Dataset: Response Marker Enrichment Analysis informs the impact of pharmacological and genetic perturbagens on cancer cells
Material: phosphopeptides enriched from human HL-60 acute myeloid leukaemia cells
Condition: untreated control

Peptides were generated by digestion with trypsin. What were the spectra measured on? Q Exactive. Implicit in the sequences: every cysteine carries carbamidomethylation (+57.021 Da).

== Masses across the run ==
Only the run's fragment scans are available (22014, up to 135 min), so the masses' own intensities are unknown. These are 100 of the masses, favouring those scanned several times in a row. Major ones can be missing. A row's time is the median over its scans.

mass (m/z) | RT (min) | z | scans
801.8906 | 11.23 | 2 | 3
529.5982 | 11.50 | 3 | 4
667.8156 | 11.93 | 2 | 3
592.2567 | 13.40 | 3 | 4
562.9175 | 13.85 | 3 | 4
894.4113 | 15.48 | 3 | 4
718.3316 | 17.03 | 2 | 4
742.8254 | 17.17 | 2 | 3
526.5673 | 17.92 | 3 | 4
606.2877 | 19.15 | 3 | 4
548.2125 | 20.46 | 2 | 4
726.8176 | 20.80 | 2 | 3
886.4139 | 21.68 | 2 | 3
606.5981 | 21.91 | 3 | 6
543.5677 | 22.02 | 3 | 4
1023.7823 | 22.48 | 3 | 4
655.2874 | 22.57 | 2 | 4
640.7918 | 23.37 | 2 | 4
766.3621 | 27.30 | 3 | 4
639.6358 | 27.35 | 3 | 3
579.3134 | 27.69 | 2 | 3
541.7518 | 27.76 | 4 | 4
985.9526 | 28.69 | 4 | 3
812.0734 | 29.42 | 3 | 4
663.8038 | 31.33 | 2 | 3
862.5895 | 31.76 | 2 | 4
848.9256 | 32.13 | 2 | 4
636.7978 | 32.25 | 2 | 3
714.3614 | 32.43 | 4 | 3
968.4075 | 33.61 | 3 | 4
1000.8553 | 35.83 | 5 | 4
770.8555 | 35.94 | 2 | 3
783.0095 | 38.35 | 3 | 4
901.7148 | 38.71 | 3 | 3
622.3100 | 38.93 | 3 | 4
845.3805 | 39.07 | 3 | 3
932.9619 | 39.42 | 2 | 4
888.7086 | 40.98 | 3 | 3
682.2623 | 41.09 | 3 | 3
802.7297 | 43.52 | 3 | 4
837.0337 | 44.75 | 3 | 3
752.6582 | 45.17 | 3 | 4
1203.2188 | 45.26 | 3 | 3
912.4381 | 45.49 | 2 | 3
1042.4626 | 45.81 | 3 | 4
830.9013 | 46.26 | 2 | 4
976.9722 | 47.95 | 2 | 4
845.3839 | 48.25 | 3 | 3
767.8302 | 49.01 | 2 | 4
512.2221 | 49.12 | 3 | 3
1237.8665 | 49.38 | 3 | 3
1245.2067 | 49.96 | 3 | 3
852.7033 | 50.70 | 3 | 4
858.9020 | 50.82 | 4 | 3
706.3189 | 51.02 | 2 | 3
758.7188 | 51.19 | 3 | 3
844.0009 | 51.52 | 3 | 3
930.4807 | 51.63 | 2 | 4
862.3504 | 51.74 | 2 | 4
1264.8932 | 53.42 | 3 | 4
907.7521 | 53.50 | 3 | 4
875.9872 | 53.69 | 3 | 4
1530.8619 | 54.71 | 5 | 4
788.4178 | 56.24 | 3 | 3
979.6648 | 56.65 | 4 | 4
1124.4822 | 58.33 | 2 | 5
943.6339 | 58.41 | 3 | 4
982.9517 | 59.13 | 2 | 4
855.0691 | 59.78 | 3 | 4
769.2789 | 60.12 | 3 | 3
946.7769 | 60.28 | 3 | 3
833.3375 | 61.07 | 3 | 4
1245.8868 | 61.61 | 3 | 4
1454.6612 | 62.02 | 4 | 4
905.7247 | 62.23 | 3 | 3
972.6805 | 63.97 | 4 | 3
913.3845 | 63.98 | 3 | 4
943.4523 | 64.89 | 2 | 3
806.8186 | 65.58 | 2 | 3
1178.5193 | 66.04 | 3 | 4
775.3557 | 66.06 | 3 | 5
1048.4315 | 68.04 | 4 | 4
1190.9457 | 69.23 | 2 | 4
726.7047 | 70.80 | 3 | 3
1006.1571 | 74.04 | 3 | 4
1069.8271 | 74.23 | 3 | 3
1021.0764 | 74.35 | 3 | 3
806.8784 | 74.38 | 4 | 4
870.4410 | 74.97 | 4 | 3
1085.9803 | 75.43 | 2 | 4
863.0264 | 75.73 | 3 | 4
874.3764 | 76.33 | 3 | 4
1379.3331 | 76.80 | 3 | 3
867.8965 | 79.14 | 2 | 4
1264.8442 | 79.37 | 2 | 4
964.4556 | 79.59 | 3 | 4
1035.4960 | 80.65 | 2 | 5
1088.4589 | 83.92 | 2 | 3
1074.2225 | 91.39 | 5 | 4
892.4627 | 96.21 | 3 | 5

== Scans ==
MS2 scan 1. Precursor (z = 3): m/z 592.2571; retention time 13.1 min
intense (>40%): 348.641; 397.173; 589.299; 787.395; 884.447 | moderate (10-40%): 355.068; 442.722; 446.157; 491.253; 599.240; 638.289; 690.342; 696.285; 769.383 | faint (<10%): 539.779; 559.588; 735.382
Ion assignments:
589.299 y5
690.342 y6
787.395 y7
884.447 y8
442.722 y8²⁺
491.253 y9²⁺
539.779 y10²⁺
446.157 b7²⁺
769.383 y7-H2O
599.240 b5-H3PO4
696.285 b6-H3PO4
397.173 b7-H3PO4²⁺
Candidate sequences: {"KHS[Phospho]PS[Phospho]PPPPTPTESR": 0.90}

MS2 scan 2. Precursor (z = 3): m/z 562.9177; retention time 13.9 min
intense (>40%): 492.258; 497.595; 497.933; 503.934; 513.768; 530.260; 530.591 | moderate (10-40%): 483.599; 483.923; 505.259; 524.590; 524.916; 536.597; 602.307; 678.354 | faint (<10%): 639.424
Ion assignments:
505.259 y4
602.307 y5
492.258 y8²⁺
530.260 parent-H3PO4³⁺
530.591 parent-H3PO4³⁺ 13C
Candidate sequences: {"GRS[Phospho]RS[Phospho]PQRPGWSR": 0.90}

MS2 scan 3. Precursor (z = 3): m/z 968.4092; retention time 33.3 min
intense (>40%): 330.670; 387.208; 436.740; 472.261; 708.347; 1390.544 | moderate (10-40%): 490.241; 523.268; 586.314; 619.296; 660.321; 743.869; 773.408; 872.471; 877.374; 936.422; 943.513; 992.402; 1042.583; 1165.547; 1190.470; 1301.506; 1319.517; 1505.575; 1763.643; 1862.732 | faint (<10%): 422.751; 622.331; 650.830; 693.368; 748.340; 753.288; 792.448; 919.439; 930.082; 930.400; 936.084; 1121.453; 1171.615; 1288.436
Ion assignments:
619.296 y5
748.340 y6
877.374 y7
992.402 y8
1121.453 y9
1288.436 y10
523.268 b5
660.321 b6
330.670 b6²⁺
773.408 b7
387.208 b7²⁺
872.471 b8
436.740 b8²⁺
943.513 b9
472.261 b9²⁺
1042.583 b10
1171.615 b11
586.314 b11²⁺
650.830 b12²⁺
708.347 b13²⁺
743.869 b14²⁺
1190.470 y10-H3PO4
1319.517 y11-H3PO4
1390.544 y12-H3PO4
1505.575 y13-H3PO4
753.288 y13-H3PO4²⁺
1763.643 y15-H3PO4
1862.732 y16-H3PO4
Candidate sequences: {"HISGQHLVAVEEDAES[Phospho]EDEEEEDVK": 0.99}

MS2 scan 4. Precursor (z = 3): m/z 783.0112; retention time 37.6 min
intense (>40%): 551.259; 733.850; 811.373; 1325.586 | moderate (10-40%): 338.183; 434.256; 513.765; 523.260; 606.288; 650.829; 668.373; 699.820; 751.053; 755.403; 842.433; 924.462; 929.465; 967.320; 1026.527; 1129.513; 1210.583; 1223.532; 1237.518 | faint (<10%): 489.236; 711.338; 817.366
Ion assignments:
434.256 y4
668.373 y6
755.403 y7
842.433 y8
929.465 y9
1026.527 y10
513.765 y10²⁺
551.259 b5
811.373 b7
924.462 b8
1210.583 y12-H3PO4
1325.586 y13-H3PO4
1223.532 b11-H3PO4
523.260 a5
338.183 int HLS
489.236 int PYID
Candidate sequences: {"HQDGLPYIDDS[Phospho]PSSSPHLSSK": 0.99}

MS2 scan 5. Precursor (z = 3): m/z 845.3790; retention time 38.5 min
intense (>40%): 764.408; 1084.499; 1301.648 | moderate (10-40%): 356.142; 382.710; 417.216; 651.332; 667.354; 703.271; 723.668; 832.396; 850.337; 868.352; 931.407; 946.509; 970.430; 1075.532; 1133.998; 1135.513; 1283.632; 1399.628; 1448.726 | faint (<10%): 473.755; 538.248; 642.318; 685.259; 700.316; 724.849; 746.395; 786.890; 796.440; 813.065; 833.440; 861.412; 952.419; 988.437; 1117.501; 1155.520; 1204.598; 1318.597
Ion assignments:
667.354 y6
764.408 y7
382.710 y7²⁺
931.407 y8
1399.628 y12
700.316 y12²⁺
1133.998 y20²⁺
988.437 b10
1135.513 b11
746.395 y7-H2O
417.216 y8-H3PO4²⁺
946.509 y9-H3PO4
473.755 y9-H3PO4²⁺
1155.520 y10-H2O
1204.598 y11-H3PO4
1301.648 y12-H3PO4
651.332 y12-H3PO4²⁺
1448.726 y13-H3PO4
970.430 b10-H2O
1117.501 b11-H2O
Candidate sequences: {"APVPSTCSSTFPEELS[Phospho]PPSHQAK": 0.90}

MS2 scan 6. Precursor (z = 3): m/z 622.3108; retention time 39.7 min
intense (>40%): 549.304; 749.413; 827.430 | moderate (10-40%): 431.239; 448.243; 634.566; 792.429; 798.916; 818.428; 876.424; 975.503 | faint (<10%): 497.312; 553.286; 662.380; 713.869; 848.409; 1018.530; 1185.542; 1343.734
Ion assignments:
448.243 y4
549.304 y5
662.380 y6
749.413 y7
975.503 y9
876.424 y16²⁺
497.312 b5
713.869 y13-H3PO4²⁺
798.916 y15-H3PO4²⁺
827.430 y16-H3PO4²⁺
792.429 b8-H3PO4
1018.530 b10-H3PO4
1185.542 b11-H2O
553.286 b11-H3PO4²⁺
Candidate sequences: {"LGGLRPES[Phospho]PESLTSVSR": 0.99}

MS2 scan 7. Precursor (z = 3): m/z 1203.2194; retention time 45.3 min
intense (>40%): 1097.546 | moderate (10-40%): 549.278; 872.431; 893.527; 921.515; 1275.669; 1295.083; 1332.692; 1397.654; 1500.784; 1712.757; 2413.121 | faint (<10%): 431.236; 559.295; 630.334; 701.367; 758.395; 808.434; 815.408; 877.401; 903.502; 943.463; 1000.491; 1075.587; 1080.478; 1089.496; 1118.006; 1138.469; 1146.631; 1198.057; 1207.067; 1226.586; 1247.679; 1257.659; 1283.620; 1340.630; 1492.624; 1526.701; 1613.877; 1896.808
Ion assignments:
431.236 y5
559.295 y7
630.334 y8
701.367 y9
758.395 y10
815.408 y11
872.431 y12
943.463 y13
1000.491 y14
1097.546 y15
549.278 y15²⁺
1226.586 y16
1283.620 y17
1340.630 y18
1397.654 y19
1526.701 y20
1712.757 y22
1138.469 y27²⁺
808.434 b7
921.515 b8
1075.587 b10
1146.631 b11
1275.669 b12
1332.692 b13
1500.784 b15
1613.877 b16
1896.808 y24-H3PO4
1089.496 y27-H3PO4²⁺
1118.006 y28-H3PO4²⁺
1295.083 y32-H3PO4²⁺
903.502 b8-H2O
1257.659 b12-H2O
2413.121 b25-H3PO4
1207.067 b25-H3PO4²⁺
893.527 a8
1247.679 a12
Candidate sequences: {"ESPRPLQLPGAEGPAIS[Phospho]DGEEGGGEPGAGGGAAGAAGAGR": 0.99}

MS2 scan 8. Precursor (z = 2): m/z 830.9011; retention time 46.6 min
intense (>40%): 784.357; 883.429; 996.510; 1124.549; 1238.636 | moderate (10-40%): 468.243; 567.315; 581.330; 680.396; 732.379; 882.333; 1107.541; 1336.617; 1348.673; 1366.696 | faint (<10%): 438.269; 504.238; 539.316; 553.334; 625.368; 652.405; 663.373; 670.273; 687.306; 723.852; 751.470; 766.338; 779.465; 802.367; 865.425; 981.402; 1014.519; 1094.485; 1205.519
Ion assignments:
504.238 y4
882.333 y7
981.402 y8
1094.485 y9
1336.617 y11
438.269 b4
567.315 b5
680.396 b6
779.465 b7
687.306 y6-H3PO4
784.357 y7-H3PO4
883.429 y8-H3PO4
996.510 y9-H3PO4
1205.519 y10-H2O
1238.636 y11-H3PO4
1366.696 y12-H3PO4
732.379 y13-H3PO4²⁺
663.373 b6-NH3
539.316 a5
652.405 a6
751.470 a7
468.243 int PQLE
581.330 int PQLEI
Candidate sequences: {"VPQLEIVPNS[Phospho]AEER": 0.99}

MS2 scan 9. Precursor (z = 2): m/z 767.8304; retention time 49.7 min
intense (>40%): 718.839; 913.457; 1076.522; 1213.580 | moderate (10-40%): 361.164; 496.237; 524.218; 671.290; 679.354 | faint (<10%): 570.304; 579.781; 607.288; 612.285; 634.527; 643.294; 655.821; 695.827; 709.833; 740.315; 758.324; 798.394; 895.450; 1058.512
Ion assignments:
679.354 y5
913.457 y7
1076.522 y8
1213.580 y9
607.288 y9²⁺
655.821 y10²⁺
895.450 y7-H2O
1058.512 y8-H2O
361.164 b4-H3PO4
671.290 b6-H3PO4
758.324 b7-H3PO4
579.781 b10-H3PO4²⁺
718.839 parent-H3PO4²⁺
Candidate sequences: {"GS[Phospho]PHYFSPFRPY": 0.99}

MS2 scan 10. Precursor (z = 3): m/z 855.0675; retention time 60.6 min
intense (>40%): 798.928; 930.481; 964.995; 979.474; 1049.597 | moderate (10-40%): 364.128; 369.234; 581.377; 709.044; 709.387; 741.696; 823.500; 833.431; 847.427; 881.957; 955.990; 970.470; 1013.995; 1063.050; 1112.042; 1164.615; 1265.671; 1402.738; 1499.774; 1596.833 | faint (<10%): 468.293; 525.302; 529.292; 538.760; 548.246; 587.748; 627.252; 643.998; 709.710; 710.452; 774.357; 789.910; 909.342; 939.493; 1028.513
Ion assignments:
468.293 y4
581.377 y5
823.500 y7
1049.597 y9
525.302 y9²⁺
1164.615 y10
1265.671 y11
1402.738 y12
1499.774 y13
1596.833 y14
798.928 y14²⁺
979.474 y17²⁺
774.357 y20³⁺
789.910 y14-H2O²⁺
833.431 y15-H3PO4²⁺
881.957 y16-H3PO4²⁺
930.481 y17-H3PO4²⁺
970.470 y17-H2O²⁺
1013.995 y18-H3PO4²⁺
1112.042 y20-H3PO4²⁺
364.128 int PVS[Phospho]
548.246 int PPHTD
Candidate sequences: {"LEPVS[Phospho]PPS[Phospho]PPHTDPELELVPPR": 0.99}

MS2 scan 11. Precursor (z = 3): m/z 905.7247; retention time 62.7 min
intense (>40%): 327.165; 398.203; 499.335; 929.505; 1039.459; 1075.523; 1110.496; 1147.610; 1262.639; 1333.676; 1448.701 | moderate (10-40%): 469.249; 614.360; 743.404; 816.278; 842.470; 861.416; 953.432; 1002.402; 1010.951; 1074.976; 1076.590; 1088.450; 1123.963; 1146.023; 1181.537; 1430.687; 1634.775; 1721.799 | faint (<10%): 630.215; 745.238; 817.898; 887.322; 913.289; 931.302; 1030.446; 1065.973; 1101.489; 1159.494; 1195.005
Ion assignments:
499.335 y4
614.360 y5
743.404 y6
842.470 y7
929.505 y8
1076.590 y9
1147.610 y10
1262.639 y11
1333.676 y12
1448.701 y13
1634.775 y14
817.898 y14²⁺
1721.799 y15
861.416 y15²⁺
1088.450 y19²⁺
1123.963 y20²⁺
1159.494 y21²⁺
1195.005 y22²⁺
327.165 b4
398.203 b5
1430.687 y13-H2O
953.432 y17-H3PO4²⁺
1010.951 y18-H3PO4²⁺
1039.459 y19-H3PO4²⁺
1074.976 y20-H3PO4²⁺
1110.496 y21-H3PO4²⁺
1146.023 y22-H3PO4²⁺
1181.537 y23-H3PO4²⁺
Candidate sequences: {"[Acetyl]-AAAAAAAGDS[Phospho]DSWDADAFSVEDPVRK": 0.98}

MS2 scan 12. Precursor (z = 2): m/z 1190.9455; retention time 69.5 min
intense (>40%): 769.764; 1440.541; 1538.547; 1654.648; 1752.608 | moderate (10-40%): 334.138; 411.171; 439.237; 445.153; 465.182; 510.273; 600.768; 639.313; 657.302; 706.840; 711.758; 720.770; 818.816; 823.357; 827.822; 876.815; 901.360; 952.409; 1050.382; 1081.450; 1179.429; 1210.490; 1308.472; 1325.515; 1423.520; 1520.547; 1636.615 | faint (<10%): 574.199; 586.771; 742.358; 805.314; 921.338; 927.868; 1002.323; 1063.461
Ion assignments:
411.171 y3
439.237 b3
510.273 b4
639.313 b5
921.338 b7
1050.382 b8
1179.429 b9
1308.472 b10
1423.520 b11
1538.547 b12
769.764 b12²⁺
1752.608 b14
876.815 b14²⁺
465.182 y4-NH3
823.357 b7-H3PO4
952.409 b8-H3PO4
1081.450 b9-H3PO4
1210.490 b10-H3PO4
1325.515 b11-H3PO4
1440.541 b12-H3PO4
720.770 b12-H3PO4²⁺
1654.648 b14-H3PO4
827.822 b14-H3PO4²⁺
901.360 b15-H3PO4²⁺
Candidate sequences: {"KYFAES[Phospho]DEEEDDVDFAMFN": 0.99}

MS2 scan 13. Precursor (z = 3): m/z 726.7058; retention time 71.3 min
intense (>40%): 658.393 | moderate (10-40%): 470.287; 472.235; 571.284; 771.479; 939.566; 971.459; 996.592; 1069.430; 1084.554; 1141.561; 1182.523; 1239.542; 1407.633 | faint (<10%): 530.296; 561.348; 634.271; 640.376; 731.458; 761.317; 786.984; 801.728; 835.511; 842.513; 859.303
Ion assignments:
658.393 y6
771.479 y7
842.513 y8
939.566 y9
470.287 y9²⁺
996.592 y10
786.984 y15²⁺
835.511 y16²⁺
859.303 b7
1069.430 b9
1182.523 b10
1239.542 b11
1407.633 b13
761.317 b7-H3PO4
971.459 b9-H3PO4
1084.554 b10-H3PO4
1141.561 b11-H3PO4
571.284 b11-H3PO4²⁺
561.348 int PPRPI
Candidate sequences: {"[Gln->pyro-Glu]-QDDS[Phospho]PPRPIIGPALPPGFIK": 0.99}

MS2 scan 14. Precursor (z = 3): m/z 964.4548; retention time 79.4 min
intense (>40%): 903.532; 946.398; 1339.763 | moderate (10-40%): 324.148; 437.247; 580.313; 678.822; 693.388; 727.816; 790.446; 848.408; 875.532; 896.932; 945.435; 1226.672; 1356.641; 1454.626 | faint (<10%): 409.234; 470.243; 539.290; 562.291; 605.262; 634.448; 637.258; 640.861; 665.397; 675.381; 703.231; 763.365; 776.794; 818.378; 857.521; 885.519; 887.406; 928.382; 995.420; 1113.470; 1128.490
Ion assignments:
637.258 y5
946.398 y8
776.794 y14²⁺
580.313 b5
693.388 b6
790.446 b7
903.532 b8
1226.672 b11
1339.763 b12
539.290 y5-H3PO4
848.408 y8-H3PO4
928.382 y8-H2O
1128.490 y10-H3PO4
1454.626 y14-H3PO4
727.816 y14-H3PO4²⁺
562.291 b5-H2O
675.381 b6-H2O
885.519 b8-H2O
665.397 a6
875.532 a8
703.231 int PPDS[Phospho]PE
Candidate sequences: {"HLLTDLPLPPELPGGDLS[Phospho]PPDS[Phospho]PEPK": 0.90}

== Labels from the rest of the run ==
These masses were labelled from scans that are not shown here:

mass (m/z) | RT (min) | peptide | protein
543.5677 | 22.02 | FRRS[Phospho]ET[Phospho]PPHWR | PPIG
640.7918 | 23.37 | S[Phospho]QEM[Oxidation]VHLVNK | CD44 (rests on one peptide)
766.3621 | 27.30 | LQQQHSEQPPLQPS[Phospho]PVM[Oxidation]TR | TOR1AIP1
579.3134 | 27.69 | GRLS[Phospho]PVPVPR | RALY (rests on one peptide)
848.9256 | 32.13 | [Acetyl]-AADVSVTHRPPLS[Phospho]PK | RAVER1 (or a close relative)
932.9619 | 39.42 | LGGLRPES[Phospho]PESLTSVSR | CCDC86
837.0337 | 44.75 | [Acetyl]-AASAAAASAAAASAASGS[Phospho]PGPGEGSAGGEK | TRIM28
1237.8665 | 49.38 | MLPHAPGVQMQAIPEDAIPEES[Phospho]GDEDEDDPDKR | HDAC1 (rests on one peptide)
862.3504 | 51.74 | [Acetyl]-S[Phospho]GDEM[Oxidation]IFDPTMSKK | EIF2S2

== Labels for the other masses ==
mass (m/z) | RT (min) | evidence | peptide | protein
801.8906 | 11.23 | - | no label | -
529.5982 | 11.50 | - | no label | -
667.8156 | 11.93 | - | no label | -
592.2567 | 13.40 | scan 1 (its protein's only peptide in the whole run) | KHS[Phospho]PS[Phospho]PPPPTPTESR | SMARCC1 (rests on one peptide)
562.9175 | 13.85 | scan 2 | GRS[Phospho]RS[Phospho]PQRPGWSR | SRRM2
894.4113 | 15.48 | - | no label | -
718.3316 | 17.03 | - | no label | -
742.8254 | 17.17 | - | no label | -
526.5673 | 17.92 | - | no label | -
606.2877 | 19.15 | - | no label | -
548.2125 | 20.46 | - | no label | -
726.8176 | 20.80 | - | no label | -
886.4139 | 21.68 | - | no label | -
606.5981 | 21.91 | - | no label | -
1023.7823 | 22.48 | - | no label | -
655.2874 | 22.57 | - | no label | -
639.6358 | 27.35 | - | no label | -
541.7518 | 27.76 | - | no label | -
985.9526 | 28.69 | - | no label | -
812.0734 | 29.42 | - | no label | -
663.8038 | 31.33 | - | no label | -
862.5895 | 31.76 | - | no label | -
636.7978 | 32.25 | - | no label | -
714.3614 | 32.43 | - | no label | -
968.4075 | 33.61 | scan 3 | HISGQHLVAVEEDAES[Phospho]EDEEEEDVK | NPM1
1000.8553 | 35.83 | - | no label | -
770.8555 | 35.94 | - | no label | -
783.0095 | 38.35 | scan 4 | HQDGLPYIDDS[Phospho]PSSSPHLSSK | BCR
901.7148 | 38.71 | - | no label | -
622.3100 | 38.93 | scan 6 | LGGLRPES[Phospho]PESLTSVSR | CCDC86
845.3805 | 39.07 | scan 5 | APVPSTCSSTFPEELS[Phospho]PPSHQAK | NUMA1
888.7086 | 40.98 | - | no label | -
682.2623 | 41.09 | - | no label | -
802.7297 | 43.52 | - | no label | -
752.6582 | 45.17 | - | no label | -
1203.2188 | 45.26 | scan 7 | ESPRPLQLPGAEGPAIS[Phospho]DGEEGGGEPGAGGGAAGAAGAGR | LARP1
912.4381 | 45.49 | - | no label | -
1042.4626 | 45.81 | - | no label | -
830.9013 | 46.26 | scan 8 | VPQLEIVPNS[Phospho]AEER | CSN1S1 of Bos taurus, a contaminant
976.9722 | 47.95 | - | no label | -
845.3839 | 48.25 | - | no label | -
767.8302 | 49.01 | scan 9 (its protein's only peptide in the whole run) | GS[Phospho]PHYFSPFRPY | SRSF9 (rests on one peptide)
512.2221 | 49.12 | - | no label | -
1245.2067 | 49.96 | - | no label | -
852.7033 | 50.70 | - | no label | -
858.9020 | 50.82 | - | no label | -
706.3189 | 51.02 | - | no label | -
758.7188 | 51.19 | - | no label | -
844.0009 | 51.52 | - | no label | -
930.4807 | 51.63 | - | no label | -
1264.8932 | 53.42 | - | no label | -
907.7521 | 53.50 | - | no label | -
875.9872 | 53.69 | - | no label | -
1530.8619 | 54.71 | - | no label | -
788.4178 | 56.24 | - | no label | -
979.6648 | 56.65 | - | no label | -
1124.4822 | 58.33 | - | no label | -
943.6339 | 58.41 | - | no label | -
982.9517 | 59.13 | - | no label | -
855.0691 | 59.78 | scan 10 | LEPVS[Phospho]PPS[Phospho]PPHTDPELELVPPR | NCOR2
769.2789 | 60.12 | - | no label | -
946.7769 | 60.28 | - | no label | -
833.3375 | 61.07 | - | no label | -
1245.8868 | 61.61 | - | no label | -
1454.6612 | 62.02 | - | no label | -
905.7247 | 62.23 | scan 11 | [Acetyl]-AAAAAAAGDS[Phospho]DSWDADAFSVEDPVRK | EIF3J
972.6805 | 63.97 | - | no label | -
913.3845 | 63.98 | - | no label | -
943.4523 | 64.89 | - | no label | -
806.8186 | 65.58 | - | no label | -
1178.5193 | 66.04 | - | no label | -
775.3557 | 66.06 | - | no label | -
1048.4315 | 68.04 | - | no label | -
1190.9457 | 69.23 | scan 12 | KYFAES[Phospho]DEEEDDVDFAMFN | TOP2B
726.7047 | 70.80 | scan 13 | [Gln->pyro-Glu]-QDDS[Phospho]PPRPIIGPALPPGFIK | GPALPP1
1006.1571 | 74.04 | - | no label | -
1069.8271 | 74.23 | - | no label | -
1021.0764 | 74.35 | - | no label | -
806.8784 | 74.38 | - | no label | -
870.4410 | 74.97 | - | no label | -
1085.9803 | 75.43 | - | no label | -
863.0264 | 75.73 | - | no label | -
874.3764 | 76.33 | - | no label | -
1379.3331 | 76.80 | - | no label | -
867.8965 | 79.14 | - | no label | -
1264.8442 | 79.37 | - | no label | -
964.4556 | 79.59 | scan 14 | HLLTDLPLPPELPGGDLS[Phospho]PPDS[Phospho]PEPK | CDK12
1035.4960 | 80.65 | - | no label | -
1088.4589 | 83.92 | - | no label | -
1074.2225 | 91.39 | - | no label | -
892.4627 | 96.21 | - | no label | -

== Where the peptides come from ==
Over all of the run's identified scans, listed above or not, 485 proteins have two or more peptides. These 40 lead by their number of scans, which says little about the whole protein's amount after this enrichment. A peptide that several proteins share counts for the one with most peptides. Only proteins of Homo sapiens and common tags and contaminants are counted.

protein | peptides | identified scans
Nucleophosmin (NPM1, P06748) | 17 | 153
Serine/arginine repetitive matrix protein 2 (SRRM2, Q9UQ35) | 41 | 98
Prostaglandin E synthase 3 (PTGES3, Q15185) | 4 | 53
Eukaryotic translation initiation factor 4E-binding protein 1 (EIF4EBP1, Q13541) | 5 | 44
Transcription intermediary factor 1-beta (TRIM28, Q13263) | 7 | 40
Serine/arginine repetitive matrix protein 1 (SRRM1, Q8IYB3) | 15 | 34
Lymphocyte-specific protein 1 (LSP1, P33241) | 4 | 33
Coiled-coil domain-containing protein 86 (CCDC86, Q9H6F5) | 8 | 32
Stathmin (STMN1, P16949) | 7 | 29
TP53-binding protein 1 (TP53BP1, Q12888) | 16 | 27
Chromosome alignment-maintaining phosphoprotein 1 (CHAMP1, Q96JM3) | 10 | 27
La-related protein 1 (LARP1, Q6PKG0) | 10 | 26
Bcl-2-associated transcription factor 1 (BCLAF1, Q9NYF8) | 10 | 26
Protein LSM14 homolog A (LSM14A, Q8ND56) | 7 | 24
Eukaryotic translation initiation factor 2 subunit 2 (EIF2S2, P20042) | 3 | 24
DNA topoisomerase 2-beta (TOP2B, Q02880) | 8 | 21
Forkhead box protein K1 (FOXK1, P85037) | 6 | 20
ATP-binding cassette sub-family F member 1 (ABCF1, Q8NE71) | 6 | 20
Retinoblastoma-associated protein (RB1, P06400) | 7 | 19
Interferon regulatory factor 2-binding protein 2 (IRF2BP2, Q7Z5L9) | 7 | 19
Treacle protein (TCOF1, Q13428) | 9 | 18
Alpha-S1-casein (CSN1S1, P02662, Bos taurus), a common contaminant | 4 | 18
Histone H1.4 (H1-4, P10412) | 3 | 18
Nuclear receptor corepressor 2 (NCOR2, Q9Y618) | 9 | 17
Nuclear ubiquitous casein and cyclin-dependent kinase substrate 1 (NUCKS1, Q9H1E3) | 7 | 17
Poly(rC)-binding protein 1 (PCBP1, Q15365) | 4 | 17
Heterogeneous nuclear ribonucleoprotein U (HNRNPU, Q00839) | 6 | 16
DNA replication licensing factor MCM2 (MCM2, P49736) | 6 | 16
Lamina-associated polypeptide 2, isoform alpha (TMPO, P42166) | 4 | 16
Rho guanine nucleotide exchange factor 2 (ARHGEF2, Q92974) | 3 | 16
Reticulon-4 (RTN4, Q9NQC3) | 3 | 16
Eukaryotic translation initiation factor 3 subunit J (EIF3J, O75822) | 2 | 16
Mediator of DNA damage checkpoint protein 1 (MDC1, Q14676) | 8 | 15
Ubiquitin-associated protein 2-like (UBAP2L, Q14157) | 7 | 15
Ataxin-2-like protein (ATXN2L, Q8WWM7) | 6 | 15
Enhancer of mRNA-decapping protein 4 (EDC4, Q6P2E9) | 5 | 15
Nectin-1 (NECTIN1, Q15223) | 3 | 15
Pinin (PNN, Q9H307) | 7 | 14
mRNA-decapping enzyme 1A (DCP1A, Q9NPI6) | 4 | 14
Elongation factor 1-delta (EEF1D, P29692) | 4 | 14